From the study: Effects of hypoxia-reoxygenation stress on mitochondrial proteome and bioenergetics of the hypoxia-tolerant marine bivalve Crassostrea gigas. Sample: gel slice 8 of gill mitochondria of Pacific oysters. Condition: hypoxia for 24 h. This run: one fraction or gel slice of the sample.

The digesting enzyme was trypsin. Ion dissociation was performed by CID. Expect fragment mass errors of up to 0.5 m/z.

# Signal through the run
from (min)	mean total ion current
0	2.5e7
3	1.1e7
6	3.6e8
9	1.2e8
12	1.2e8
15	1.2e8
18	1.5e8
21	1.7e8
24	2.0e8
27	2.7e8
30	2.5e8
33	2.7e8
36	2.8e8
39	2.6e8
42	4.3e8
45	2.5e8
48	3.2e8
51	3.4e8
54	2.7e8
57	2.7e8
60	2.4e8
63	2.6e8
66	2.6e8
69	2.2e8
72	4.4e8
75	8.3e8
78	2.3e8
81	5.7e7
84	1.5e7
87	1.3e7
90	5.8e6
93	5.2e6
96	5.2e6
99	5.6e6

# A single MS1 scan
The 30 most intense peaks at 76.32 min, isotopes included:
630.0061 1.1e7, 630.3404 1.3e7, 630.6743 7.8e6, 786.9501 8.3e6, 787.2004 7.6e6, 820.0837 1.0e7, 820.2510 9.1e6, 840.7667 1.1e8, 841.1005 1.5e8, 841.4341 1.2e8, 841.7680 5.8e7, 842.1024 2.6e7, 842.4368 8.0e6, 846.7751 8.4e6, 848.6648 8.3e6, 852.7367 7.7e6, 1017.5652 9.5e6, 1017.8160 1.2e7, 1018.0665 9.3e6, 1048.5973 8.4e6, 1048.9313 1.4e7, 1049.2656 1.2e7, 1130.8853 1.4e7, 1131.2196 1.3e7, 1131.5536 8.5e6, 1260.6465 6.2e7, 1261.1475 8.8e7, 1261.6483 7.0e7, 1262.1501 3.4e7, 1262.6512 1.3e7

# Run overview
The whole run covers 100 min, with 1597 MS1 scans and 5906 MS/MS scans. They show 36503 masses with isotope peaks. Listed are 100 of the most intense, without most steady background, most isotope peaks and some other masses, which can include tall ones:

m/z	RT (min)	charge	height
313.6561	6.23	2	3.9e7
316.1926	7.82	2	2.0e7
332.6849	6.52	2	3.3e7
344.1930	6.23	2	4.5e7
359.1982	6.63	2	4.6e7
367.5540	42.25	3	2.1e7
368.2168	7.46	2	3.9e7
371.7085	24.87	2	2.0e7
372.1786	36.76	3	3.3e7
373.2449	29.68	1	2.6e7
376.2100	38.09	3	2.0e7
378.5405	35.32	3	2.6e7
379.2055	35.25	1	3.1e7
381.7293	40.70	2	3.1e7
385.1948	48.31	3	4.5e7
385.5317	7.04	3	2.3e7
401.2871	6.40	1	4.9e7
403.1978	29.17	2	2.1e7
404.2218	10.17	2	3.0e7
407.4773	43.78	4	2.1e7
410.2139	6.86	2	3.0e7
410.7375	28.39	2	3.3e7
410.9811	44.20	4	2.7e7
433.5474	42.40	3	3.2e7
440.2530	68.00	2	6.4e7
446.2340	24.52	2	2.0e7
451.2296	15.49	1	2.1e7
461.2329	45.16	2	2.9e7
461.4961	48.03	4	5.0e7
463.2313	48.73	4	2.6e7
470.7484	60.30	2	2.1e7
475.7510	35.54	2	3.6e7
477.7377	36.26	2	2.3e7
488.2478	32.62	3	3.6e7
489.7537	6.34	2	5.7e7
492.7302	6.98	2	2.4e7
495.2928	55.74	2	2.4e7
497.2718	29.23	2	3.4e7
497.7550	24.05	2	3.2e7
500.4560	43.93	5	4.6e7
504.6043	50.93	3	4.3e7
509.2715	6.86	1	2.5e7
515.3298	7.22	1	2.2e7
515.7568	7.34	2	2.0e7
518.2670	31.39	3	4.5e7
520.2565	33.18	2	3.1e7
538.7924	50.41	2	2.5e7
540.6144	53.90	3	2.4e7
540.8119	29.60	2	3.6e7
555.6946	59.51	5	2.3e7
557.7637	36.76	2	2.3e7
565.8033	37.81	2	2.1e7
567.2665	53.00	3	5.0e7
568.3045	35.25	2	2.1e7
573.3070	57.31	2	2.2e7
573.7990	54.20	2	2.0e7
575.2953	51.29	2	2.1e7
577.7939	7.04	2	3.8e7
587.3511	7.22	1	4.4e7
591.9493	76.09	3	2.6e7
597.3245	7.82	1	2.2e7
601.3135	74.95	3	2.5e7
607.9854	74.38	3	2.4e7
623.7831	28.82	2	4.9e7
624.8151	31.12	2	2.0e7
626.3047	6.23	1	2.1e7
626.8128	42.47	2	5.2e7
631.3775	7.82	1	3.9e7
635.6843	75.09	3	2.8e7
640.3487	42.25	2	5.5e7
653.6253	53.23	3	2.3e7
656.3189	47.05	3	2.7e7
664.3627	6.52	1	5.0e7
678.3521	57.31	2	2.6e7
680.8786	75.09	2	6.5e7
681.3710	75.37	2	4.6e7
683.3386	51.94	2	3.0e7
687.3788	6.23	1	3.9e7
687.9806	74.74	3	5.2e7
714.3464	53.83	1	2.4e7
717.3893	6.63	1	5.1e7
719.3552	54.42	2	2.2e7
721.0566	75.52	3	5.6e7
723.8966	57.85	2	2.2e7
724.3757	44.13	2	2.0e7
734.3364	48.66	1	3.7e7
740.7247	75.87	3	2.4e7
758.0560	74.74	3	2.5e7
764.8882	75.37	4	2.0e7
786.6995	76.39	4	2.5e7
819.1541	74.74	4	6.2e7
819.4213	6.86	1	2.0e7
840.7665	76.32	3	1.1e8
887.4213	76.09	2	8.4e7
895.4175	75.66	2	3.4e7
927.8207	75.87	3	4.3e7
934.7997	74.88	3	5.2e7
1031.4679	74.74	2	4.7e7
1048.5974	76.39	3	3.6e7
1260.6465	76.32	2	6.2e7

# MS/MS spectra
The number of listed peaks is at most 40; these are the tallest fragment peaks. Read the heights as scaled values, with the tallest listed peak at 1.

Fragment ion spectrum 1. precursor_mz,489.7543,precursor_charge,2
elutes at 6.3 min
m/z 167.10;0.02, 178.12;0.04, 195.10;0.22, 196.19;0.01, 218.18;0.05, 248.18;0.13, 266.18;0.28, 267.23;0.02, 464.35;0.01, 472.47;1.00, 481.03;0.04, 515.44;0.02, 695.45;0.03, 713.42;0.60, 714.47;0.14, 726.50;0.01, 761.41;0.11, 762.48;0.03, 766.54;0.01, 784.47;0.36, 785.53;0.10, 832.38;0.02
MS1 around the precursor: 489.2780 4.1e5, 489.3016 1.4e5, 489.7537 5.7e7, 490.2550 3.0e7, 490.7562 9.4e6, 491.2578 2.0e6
Likeliest peptide: GHAPTPAEAK (0.99)
Peak assignments:
- 167.10: a2
- 178.12: b2-NH3
- 195.10: b2
- 218.18: y2
- 248.18: b3-H2O
- 266.18: b3
- 464.35: b5
- 481.03: prec-H2O++
- 515.44: y5
- 695.45: y7-H2O
- 713.42: y7
- 714.47: y7 isotope
- 761.41: b8
- 762.48: b8 isotope
- 766.54: y8-H2O
- 784.47: y8
- 785.53: y8 isotope
- 832.38: b9

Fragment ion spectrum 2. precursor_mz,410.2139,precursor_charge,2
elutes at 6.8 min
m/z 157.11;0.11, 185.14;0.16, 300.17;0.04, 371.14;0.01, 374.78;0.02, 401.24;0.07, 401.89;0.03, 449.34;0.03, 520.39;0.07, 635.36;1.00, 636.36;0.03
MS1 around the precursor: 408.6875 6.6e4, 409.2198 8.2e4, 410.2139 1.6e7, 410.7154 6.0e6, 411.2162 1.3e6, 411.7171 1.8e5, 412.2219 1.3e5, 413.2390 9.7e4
Likeliest peptide: ALDANTSK (0.99)
Peak assignments:
- 157.11: a2
- 185.14: b2
- 300.17: b3
- 371.14: b4
- 374.78: y7++
- 401.24: prec-H2O++
- 449.34: y4
- 520.39: y5
- 635.36: y6
- 636.36: y6 isotope

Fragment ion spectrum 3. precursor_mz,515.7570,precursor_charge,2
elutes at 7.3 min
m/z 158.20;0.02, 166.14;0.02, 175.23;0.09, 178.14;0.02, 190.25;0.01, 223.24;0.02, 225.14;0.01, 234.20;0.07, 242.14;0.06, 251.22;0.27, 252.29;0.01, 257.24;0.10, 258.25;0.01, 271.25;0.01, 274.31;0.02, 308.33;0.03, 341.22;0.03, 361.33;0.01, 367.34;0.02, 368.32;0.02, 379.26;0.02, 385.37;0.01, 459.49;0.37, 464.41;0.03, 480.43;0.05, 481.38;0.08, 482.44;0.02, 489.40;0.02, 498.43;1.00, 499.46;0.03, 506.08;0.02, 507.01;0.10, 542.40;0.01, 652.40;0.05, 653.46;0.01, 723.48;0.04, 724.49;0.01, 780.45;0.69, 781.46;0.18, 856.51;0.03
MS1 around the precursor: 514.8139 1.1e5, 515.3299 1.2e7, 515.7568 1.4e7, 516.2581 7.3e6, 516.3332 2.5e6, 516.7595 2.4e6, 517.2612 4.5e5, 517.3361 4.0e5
Likeliest peptide: IHGAYQADR (0.99)
Peak assignments:
- 175.23: y1
- 223.24: a2
- 234.20: b2-NH3
- 251.22: b2
- 308.33: b3
- 379.26: b4
- 459.49: y8++
- 489.40: y4
- 507.01: prec-H2O++
- 542.40: b5
- 780.45: y7
- 781.46: y7 isotope
- 856.51: b8

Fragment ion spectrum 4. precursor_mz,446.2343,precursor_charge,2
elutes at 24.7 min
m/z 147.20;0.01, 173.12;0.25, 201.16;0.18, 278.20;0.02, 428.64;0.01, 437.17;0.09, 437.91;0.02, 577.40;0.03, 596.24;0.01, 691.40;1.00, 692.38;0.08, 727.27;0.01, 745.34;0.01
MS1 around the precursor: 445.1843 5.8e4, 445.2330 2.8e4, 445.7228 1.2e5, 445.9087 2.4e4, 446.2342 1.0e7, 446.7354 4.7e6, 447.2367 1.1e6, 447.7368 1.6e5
Likeliest peptide: TVNDAIMK (0.99)
Peak assignments:
- 147.20: y1
- 173.12: a2
- 201.16: b2
- 278.20: y2
- 437.17: prec-H2O++
- 577.40: y5
- 691.40: y6
- 692.38: y6 isotope
- 745.34: b7

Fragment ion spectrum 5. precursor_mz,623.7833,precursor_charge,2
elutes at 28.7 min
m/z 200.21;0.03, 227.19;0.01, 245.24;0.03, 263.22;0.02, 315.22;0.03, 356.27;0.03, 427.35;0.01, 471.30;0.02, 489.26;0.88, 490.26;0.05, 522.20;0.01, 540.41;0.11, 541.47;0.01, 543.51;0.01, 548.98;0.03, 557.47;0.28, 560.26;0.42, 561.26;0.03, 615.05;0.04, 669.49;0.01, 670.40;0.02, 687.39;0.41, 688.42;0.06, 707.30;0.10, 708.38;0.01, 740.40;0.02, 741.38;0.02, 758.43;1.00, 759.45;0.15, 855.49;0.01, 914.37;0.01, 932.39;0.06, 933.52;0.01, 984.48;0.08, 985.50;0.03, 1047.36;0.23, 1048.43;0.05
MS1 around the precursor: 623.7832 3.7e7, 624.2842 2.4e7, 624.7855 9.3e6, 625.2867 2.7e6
Likeliest peptide: AKDPQFAPEED (0.99)
Peak assignments:
- 200.21: b2
- 245.24: y2-H2O
- 263.22: y2
- 315.22: b3
- 489.26: y4
- 490.26: y4 isotope
- 540.41: b5
- 541.47: b5 isotope
- 557.47: b10++
- 560.26: y5
- 561.26: y5 isotope
- 615.05: prec-H2O++
- 670.40: b6-NH3
- 687.39: b6
- 688.42: b6 isotope
- 707.30: y6
- 708.38: y6 isotope
- 740.40: b7-H2O
- 758.43: b7
- 759.45: b7 isotope
- 855.49: b8
- 932.39: y8
- 933.52: y8 isotope
- 984.48: b9
- 985.50: b9 isotope
- 1047.36: y9
- 1048.43: y9 isotope

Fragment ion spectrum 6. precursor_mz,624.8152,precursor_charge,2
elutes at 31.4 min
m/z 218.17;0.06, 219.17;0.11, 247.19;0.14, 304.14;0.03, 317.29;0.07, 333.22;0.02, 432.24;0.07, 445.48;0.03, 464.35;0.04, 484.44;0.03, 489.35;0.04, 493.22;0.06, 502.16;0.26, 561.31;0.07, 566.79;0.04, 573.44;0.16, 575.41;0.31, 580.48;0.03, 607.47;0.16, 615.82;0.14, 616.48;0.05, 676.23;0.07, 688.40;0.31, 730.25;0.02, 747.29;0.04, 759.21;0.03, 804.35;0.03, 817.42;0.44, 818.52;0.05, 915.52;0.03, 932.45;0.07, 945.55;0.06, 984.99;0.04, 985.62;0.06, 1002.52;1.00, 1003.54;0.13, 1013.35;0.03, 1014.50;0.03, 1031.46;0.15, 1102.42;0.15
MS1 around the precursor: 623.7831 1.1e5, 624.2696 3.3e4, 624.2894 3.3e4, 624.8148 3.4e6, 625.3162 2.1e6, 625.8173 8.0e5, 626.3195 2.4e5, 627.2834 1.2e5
Likeliest peptide: VFGQEDAGQVAK (0.99)
Peak assignments:
- 218.17: y2
- 219.17: a2
- 247.19: b2
- 304.14: b3
- 317.29: y3
- 432.24: b4
- 502.16: y5 or y10++
- 561.31: b5
- 573.44: y6
- 575.41: y11++
- 615.82: prec-H2O++
- 676.23: b6
- 688.40: y7
- 730.25: b7-NH3
- 747.29: b7
- 804.35: b8
- 817.42: y8
- 818.52: y8 isotope
- 915.52: b9-NH3
- 932.45: b9
- 945.55: y9
- 1002.52: y10
- 1003.54: y10 isotope
- 1031.46: b10
- 1102.42: b11

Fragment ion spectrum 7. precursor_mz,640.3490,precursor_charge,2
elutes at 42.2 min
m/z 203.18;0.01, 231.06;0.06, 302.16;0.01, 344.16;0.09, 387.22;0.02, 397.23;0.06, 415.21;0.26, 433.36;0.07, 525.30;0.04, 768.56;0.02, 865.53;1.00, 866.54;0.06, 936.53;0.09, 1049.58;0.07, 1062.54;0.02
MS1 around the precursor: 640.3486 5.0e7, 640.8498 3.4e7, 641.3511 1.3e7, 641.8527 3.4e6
Likeliest peptide: TELAPPNPIEAK (0.90)
Peak assignments:
- 203.18: a2
- 231.06: b2
- 344.16: b3
- 387.22: a4
- 397.23: b4-H2O
- 415.21: b4
- 433.36: y8++
- 525.30: y10++
- 768.56: y7
- 865.53: y8
- 866.54: y8 isotope
- 936.53: y9
- 1049.58: y10
- 1062.54: b10

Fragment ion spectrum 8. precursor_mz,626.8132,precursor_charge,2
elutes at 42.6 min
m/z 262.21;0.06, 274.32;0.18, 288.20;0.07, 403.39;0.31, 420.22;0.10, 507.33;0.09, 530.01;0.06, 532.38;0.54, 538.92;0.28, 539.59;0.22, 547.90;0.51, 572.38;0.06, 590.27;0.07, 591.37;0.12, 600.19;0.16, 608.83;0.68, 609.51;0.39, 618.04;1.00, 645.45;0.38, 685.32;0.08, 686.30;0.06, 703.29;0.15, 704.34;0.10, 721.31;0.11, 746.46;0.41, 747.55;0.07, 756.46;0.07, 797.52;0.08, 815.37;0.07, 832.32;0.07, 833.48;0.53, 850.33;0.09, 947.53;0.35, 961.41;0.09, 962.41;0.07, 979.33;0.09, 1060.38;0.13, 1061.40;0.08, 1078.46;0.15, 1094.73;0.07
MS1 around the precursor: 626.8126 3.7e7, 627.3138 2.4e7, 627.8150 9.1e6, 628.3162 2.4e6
Likeliest peptide: ASFNSTLEEVR (0.99)
Peak assignments:
- 274.32: y2
- 288.20: b3-H2O
- 403.39: y3
- 420.22: b4
- 507.33: b5
- 532.38: y4
- 538.92: y9-H2O++
- 547.90: y9++
- 590.27: b6-H2O
- 591.37: b6-NH3 or y10++
- 618.04: prec-H2O++
- 645.45: y5
- 703.29: b7-H2O
- 721.31: b7
- 746.46: y6
- 747.55: y6 isotope
- 815.37: y7-H2O
- 832.32: b8-H2O
- 833.48: y7
- 850.33: b8
- 947.53: y8
- 961.41: b9-H2O
- 979.33: b9
- 1060.38: b10-H2O
- 1078.46: b10
- 1094.73: y9

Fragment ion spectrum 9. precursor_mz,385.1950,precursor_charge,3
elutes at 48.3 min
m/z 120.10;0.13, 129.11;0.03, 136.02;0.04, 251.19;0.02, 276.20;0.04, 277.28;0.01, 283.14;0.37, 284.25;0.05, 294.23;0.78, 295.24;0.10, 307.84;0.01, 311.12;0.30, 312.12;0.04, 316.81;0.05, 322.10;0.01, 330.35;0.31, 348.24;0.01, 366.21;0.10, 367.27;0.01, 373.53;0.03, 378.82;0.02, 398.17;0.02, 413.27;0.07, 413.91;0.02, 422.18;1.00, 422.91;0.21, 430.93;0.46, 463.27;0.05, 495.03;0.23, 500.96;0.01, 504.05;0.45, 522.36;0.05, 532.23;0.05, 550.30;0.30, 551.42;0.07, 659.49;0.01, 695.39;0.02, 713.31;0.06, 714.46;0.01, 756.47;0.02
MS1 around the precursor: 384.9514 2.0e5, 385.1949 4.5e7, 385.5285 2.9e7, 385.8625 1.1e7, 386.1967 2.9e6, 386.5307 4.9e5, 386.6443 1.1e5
Likeliest peptide: FYSPHIDFK (0.99)
Peak assignments:
- 120.10: F immonium
- 129.11: y1-H2O
- 136.02: Y immonium
- 283.14: a2
- 294.23: y2
- 311.12: b2
- 316.81: b5++
- 330.35: y5++
- 373.53: b6++
- 378.82: y6++
- 413.27: y7-H2O++
- 422.18: y7++
- 430.93: b7++
- 504.05: y8++
- 522.36: y4
- 756.47: y6

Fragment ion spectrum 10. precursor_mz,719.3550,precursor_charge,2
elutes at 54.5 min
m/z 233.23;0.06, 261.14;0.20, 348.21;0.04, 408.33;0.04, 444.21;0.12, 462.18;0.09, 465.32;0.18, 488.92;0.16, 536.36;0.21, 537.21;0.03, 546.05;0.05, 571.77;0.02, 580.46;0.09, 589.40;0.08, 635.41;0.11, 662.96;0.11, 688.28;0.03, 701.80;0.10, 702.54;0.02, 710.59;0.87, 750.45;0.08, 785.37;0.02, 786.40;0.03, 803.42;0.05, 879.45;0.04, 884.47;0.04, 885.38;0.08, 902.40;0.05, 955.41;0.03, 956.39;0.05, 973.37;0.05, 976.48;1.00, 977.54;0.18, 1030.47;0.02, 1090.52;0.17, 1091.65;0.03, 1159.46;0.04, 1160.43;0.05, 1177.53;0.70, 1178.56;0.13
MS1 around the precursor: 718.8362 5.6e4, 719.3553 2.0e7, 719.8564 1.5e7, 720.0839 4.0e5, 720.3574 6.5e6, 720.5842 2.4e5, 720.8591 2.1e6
Likeliest peptide: IFSNPEDVAGFGGK (0.99)
Peak assignments:
- 233.23: a2
- 261.14: y3 or b2
- 348.21: b3
- 408.33: y4
- 444.21: b4-H2O
- 462.18: b4
- 465.32: y5
- 488.92: y10++
- 536.36: y6
- 537.21: y6 isotope
- 580.46: y12-H2O++
- 589.40: y12++
- 635.41: y7
- 662.96: y13++
- 688.28: b6
- 710.59: prec-H2O++
- 750.45: y8
- 785.37: b7-H2O
- 786.40: b7-NH3
- 803.42: b7
- 879.45: y9
- 884.47: b8-H2O
- 885.38: b8-NH3
- 902.40: b8
- 955.41: b9-H2O
- 956.39: b9-NH3
- 973.37: b9
- 976.48: y10
- 977.54: y10 isotope
- 1030.47: b10
- 1090.52: y11
- 1091.65: y11 isotope
- 1177.53: y12
- 1178.56: y12 isotope

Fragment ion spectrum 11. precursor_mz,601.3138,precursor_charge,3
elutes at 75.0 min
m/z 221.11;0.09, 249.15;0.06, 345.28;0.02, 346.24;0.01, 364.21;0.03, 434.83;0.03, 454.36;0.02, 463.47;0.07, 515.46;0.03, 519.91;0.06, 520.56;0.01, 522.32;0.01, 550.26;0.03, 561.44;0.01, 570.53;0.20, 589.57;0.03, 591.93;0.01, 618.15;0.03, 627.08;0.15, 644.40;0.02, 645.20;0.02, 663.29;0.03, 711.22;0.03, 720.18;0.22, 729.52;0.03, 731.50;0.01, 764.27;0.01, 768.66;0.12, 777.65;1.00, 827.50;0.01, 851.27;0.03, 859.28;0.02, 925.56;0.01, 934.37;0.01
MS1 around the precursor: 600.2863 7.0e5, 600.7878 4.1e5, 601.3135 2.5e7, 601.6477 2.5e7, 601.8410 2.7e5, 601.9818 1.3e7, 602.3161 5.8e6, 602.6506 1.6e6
Likeliest peptide: TFDWLTIGHTDGILGR (0.99)
Peak assignments:
- 221.11: a2
- 249.15: b2
- 345.28: y3
- 364.21: b3
- 434.83: y8++
- 454.36: y9-H2O++
- 463.47: y9++
- 515.46: y5
- 519.91: y10++
- 550.26: b4
- 570.53: y11++
- 627.08: y12++
- 644.40: b11++
- 663.29: b5
- 720.18: y13++
- 729.52: b13++
- 768.66: y14-H2O++
- 777.65: y14++
- 851.27: y15++
- 925.56: y9

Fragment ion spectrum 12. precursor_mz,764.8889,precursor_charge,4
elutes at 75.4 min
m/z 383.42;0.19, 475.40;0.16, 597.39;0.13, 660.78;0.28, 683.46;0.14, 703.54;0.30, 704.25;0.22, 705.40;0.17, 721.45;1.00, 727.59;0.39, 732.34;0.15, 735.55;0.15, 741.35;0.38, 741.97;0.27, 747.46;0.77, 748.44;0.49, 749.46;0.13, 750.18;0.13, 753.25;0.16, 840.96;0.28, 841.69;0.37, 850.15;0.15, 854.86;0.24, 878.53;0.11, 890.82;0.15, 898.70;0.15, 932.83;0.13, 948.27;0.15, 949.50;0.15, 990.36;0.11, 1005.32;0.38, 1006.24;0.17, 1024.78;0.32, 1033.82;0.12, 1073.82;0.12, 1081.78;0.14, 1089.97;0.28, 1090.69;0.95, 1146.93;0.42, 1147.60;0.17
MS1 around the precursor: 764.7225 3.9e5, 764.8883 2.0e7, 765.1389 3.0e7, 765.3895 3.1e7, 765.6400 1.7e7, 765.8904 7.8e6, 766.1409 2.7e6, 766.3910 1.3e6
Likeliest peptide: DHQRVELAPWNDVFSPSSILPASFTSR (0.99)
Peak assignments:
- 383.42: b6++ or y7++
- 475.40: b8++
- 597.39: y5
- 747.46: b6-H2O or y7-H2O
- 854.86: b14++
- 878.53: y8 or b7
- 990.36: b17++
- 1024.78: b18-H2O++
- 1033.82: b18++
- 1089.97: y20++ or b19++
- 1146.93: y21++ or b20++
- 1147.60: y11-H2O

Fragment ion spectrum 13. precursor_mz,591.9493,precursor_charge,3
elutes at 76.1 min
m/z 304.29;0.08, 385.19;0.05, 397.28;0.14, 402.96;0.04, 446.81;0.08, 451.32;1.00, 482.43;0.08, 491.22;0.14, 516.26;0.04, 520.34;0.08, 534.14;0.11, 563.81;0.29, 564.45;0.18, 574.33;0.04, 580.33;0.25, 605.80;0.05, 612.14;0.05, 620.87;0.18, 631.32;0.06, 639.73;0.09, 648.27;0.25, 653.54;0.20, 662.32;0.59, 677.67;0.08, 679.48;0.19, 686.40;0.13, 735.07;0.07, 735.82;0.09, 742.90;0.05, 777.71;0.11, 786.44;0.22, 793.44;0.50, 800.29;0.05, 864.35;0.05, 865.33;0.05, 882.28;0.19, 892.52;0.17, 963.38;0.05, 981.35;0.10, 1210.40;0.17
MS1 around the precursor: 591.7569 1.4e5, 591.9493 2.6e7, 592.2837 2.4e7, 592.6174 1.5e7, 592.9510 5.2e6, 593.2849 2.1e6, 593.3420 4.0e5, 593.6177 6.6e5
Likeliest peptide: AMSIMNSFVNDIFER (0.99)
Peak assignments:
- 304.29: y2
- 385.19: b4-H2O
- 397.28: y6++
- 446.81: y7++
- 451.32: y3
- 482.43: b9-H2O++
- 491.22: b9++
- 516.26: b5-H2O
- 520.34: y8++
- 534.14: b5
- 563.81: y9++
- 564.45: y4
- 605.80: b11++
- 620.87: y10++
- 631.32: b6-NH3
- 648.27: b6
- 653.54: b12-H2O++
- 662.32: b12++
- 679.48: y5
- 686.40: y11++
- 735.82: b13++
- 742.90: y12++
- 777.71: y13-H2O++
- 786.44: y13++
- 793.44: y6
- 800.29: b14++
- 864.35: b8-H2O
- 882.28: b8
- 892.52: y7
- 963.38: b9-H2O
- 981.35: b9
- 1210.40: b11

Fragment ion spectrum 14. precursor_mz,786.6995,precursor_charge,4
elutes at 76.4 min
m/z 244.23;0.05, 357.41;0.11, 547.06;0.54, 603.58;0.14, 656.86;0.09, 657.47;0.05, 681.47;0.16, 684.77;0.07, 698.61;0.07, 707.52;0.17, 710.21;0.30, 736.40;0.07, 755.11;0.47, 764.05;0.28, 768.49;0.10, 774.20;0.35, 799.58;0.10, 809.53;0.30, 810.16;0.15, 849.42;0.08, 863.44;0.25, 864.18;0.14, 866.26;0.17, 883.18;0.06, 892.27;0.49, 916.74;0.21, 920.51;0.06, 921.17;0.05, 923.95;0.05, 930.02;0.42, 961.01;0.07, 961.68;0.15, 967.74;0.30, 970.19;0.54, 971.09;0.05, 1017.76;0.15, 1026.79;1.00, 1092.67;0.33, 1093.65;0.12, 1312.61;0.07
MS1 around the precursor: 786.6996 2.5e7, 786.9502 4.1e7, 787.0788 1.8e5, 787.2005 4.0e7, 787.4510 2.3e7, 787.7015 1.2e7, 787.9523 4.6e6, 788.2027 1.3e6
Likeliest peptide: NDEELNKLLSGVTIAQGGVLPNIQAVLLPK (0.90)
Peak assignments:
- 244.23: y2
- 357.41: y3
- 547.06: y10++
- 603.58: y11++
- 656.86: b12++
- 681.47: y13++
- 707.52: b13++
- 710.21: y14++
- 764.05: b14++
- 768.49: y7
- 774.20: y15++
- 799.58: b15++
- 809.53: y16++
- 863.44: b16++
- 866.26: y17++
- 883.18: b17-H2O++
- 892.27: b17++
- 916.74: y18++
- 920.51: b18++
- 961.01: b19-H2O++
- 970.19: b19++
- 1017.76: b20-H2O++
- 1026.79: b20++
- 1092.67: y10
- 1093.65: y10 isotope
- 1312.61: b12

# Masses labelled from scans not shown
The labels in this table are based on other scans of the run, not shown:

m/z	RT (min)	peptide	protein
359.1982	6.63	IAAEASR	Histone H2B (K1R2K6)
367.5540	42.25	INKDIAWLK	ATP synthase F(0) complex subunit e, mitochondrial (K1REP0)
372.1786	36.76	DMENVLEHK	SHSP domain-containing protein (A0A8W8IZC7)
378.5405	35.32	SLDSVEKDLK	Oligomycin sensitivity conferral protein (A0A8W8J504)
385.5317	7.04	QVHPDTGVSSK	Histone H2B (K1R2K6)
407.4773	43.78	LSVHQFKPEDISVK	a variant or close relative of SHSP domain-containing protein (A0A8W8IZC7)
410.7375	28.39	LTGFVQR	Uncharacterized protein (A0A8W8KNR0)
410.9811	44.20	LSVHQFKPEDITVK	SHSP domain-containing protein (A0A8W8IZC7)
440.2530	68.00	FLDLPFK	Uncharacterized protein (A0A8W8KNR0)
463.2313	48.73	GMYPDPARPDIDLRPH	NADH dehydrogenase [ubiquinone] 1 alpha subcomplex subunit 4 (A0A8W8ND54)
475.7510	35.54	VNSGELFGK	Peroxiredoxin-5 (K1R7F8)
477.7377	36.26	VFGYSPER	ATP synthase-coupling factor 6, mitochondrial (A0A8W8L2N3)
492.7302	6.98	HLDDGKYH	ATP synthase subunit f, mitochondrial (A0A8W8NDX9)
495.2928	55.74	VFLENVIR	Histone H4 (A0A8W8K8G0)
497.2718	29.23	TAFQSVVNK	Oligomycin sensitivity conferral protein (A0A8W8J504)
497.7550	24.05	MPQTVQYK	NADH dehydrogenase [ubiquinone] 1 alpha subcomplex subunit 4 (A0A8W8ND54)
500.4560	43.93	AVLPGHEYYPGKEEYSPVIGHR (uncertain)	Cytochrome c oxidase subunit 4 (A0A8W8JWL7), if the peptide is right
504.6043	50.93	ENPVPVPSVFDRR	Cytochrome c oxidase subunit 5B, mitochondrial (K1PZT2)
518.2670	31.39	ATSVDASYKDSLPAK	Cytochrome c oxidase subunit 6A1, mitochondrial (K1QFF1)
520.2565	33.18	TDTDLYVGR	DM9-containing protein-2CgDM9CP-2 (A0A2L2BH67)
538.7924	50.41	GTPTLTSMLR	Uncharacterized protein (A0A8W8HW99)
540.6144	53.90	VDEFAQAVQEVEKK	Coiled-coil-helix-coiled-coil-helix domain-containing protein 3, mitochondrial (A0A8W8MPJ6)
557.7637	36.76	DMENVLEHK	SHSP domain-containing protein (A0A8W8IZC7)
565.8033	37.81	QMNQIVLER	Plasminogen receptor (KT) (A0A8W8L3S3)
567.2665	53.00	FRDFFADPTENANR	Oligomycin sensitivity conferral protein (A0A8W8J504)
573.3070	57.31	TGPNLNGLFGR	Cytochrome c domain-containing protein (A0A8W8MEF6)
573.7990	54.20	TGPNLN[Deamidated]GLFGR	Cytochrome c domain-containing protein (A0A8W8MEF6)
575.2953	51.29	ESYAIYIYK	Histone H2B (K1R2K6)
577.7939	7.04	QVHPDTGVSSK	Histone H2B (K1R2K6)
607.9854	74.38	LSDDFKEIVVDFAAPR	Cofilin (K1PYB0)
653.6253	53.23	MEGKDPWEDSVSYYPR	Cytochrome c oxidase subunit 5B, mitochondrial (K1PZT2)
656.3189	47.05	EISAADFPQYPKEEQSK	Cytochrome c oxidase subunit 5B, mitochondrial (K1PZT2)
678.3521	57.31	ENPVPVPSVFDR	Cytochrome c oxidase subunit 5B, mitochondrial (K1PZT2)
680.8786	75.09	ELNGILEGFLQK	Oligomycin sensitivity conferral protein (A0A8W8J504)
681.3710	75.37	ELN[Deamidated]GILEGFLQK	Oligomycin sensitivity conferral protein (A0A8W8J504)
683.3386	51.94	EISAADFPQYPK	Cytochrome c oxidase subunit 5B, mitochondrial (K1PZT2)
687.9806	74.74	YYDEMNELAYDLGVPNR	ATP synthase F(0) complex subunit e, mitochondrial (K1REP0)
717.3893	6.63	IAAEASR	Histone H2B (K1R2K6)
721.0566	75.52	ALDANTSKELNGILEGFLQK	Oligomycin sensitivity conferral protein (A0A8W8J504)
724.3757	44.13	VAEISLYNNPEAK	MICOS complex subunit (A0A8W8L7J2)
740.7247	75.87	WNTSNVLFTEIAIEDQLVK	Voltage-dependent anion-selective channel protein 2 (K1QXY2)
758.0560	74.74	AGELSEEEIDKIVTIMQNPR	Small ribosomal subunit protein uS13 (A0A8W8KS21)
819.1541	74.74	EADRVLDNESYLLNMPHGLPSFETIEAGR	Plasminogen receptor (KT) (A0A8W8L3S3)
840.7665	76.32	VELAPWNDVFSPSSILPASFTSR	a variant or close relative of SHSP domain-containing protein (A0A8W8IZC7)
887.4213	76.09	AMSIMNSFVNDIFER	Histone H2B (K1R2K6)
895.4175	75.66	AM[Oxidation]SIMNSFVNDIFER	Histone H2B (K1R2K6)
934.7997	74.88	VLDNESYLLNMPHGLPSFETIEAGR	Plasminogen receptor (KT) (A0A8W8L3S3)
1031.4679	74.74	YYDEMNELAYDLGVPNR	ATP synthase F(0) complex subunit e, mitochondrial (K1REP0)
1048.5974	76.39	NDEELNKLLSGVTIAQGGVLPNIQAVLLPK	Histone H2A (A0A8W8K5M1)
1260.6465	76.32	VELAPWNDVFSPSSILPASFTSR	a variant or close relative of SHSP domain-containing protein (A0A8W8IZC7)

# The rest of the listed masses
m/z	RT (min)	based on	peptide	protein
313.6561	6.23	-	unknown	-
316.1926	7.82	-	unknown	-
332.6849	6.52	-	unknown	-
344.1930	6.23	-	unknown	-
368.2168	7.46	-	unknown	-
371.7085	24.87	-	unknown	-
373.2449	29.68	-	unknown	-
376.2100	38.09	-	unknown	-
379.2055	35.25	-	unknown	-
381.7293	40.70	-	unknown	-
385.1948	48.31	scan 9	FYSPHIDFK	NADH dehydrogenase [ubiquinone] 1 alpha subcomplex subunit 4 (A0A8W8ND54)
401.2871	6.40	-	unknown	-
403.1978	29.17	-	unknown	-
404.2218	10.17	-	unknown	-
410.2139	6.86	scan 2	ALDANTSK	Oligomycin sensitivity conferral protein (A0A8W8J504)
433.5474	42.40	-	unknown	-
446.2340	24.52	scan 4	TVNDAIMK	Uncharacterized protein (K1QE43)
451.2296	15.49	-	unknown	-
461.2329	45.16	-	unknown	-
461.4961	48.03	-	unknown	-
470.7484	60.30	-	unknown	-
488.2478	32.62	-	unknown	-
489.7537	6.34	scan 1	GHAPTPAEAK	Uncharacterized protein (K1R4R5)
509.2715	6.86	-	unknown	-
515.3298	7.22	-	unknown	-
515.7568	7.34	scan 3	IHGAYQADR	ATP synthase subunit f, mitochondrial (A0A8W8NDX9)
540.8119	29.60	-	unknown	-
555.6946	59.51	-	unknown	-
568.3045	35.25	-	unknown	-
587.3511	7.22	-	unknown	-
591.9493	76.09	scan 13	AMSIMNSFVNDIFER	Histone H2B (K1R2K6)
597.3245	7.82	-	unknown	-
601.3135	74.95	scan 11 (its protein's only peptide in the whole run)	TFDWLTIGHTDGILGR	Extracellular superoxide dismutase [Cu-Zn] (K1QLW5) (rests on one peptide)
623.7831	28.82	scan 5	AKDPQFAPEED	ATP synthase F(0) complex subunit e, mitochondrial (K1REP0)
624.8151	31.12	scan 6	VFGQEDAGQVAK	EF-hand domain-containing protein (A0A8W8IHX0)
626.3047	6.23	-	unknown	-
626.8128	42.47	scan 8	ASFNSTLEEVR	Cytochrome c oxidase subunit 4 (A0A8W8JWL7)
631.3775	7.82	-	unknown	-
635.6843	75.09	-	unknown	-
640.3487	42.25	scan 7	TELAPPNPIEAK	Uncharacterized protein (A0A8W8KNR0)
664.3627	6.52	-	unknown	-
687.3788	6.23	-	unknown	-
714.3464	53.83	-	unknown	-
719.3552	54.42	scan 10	IFSNPEDVAGFGGK	Microsomal glutathione S-transferase 1 (A0A8W8LAE1)
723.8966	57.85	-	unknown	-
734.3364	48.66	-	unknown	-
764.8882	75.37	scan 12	DHQRVELAPWNDVFSPSSILPASFTSR	a variant or close relative of SHSP domain-containing protein (A0A8W8IZC7)
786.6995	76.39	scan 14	NDEELNKLLSGVTIAQGGVLPNIQAVLLPK	Histone H2A (A0A8W8K5M1)
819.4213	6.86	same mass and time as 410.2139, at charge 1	ALDANTSK	Oligomycin sensitivity conferral protein (A0A8W8J504)
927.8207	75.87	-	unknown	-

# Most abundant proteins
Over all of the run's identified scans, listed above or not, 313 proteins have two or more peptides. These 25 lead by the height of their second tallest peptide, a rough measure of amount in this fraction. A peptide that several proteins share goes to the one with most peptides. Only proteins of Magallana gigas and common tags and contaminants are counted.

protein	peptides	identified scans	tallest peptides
Histone H2B (CGI_10008057, K1R2K6, Magallana gigas)	10	32	8.4e7 6.2e7 4.6e7
Oligomycin sensitivity conferral protein (A0A8W8J504, Magallana gigas)	24	71	6.5e7 5.6e7 5.0e7
Uncharacterized protein (A0A8W8KNR0, Magallana gigas)	9	23	6.4e7 5.5e7 3.3e7
Plasminogen receptor (KT) (A0A8W8L3S3, Magallana gigas)	13	42	6.2e7 5.2e7 2.1e7
ATP synthase F(0) complex subunit e, mitochondrial (CGI_10028023, K1REP0, Magallana gigas)	9	26	5.2e7 4.9e7 3.6e7
Cytochrome c oxidase subunit 4 (A0A8W8JWL7, Magallana gigas)	17	75	5.2e7 4.6e7 1.9e7
SHSP domain-containing protein (A0A8W8IZC7, Magallana gigas)	21	77	1.1e8 3.3e7 2.7e7
NADH dehydrogenase [ubiquinone] 1 alpha subcomplex subunit 4 (A0A8W8ND54, Magallana gigas)	15	49	4.5e7 3.2e7 2.6e7
Histone H2A (A0A8W8K5M1, Magallana gigas)	7	16	3.6e7 3.2e7 1.7e7
Cytochrome c oxidase subunit 5B, mitochondrial (CGI_10019936, K1PZT2, Magallana gigas)	16	48	4.3e7 3.0e7 2.7e7
Histone H4 (A0A8W8K8G0, Magallana gigas)	9	22	3.3e7 2.4e7 1.7e7
ATP synthase subunit f, mitochondrial (A0A8W8NDX9, Magallana gigas)	6	11	2.4e7 2.0e7 1.1e7
ATP synthase-coupling factor 6, mitochondrial (A0A8W8L2N3, Magallana gigas)	14	35	2.3e7 1.9e7 1.9e7
Cytochrome c domain-containing protein (A0A8W8MEF6, Magallana gigas)	14	42	2.2e7 1.8e7 1.5e7
Uncharacterized protein (CGI_10010434, K1QE43, Magallana gigas)	13	36	2.0e7 1.8e7 1.7e7
Cytochrome c oxidase subunit 5A, mitochondrial (CGI_10015197, K1PVD7, Magallana gigas)	7	20	1.9e7 1.8e7 1.3e7
Uncharacterized protein (A0A8W8HW99, Magallana gigas)	14	36	2.5e7 1.7e7 1.4e7
DM9-containing protein-2CgDM9CP-2 (A0A2L2BH67, Magallana gigas)	11	30	3.1e7 1.7e7 1.0e7
Histone H3 (CGI_10008055, K1Q9K6, Magallana gigas)	7	11	3.4e7 1.7e7 1.4e7
Voltage-dependent anion-selective channel protein 2 (CGI_10008722, K1QXY2, Magallana gigas)	21	82	2.4e7 1.4e7 8.5e6
Cytochrome b5 (CGI_10015463, K1QK18, Magallana gigas)	7	15	1.7e7 1.4e7 6.1e6
ATP synthase subunit beta (A0A8W8M9U1, Magallana gigas)	13	34	2.3e7 1.3e7 9.3e6
Peptidyl-prolyl cis-trans isomerase (A0A8W8N8J6, Magallana gigas)	7	34	1.7e7 1.3e7 7.8e6
EF-hand domain-containing protein (A0A8W8IHX0, Magallana gigas)	15	28	2.0e7 1.3e7 8.8e6
MICOS complex subunit (A0A8W8L7J2, Magallana gigas)	8	21	2.0e7 1.2e7 1.1e7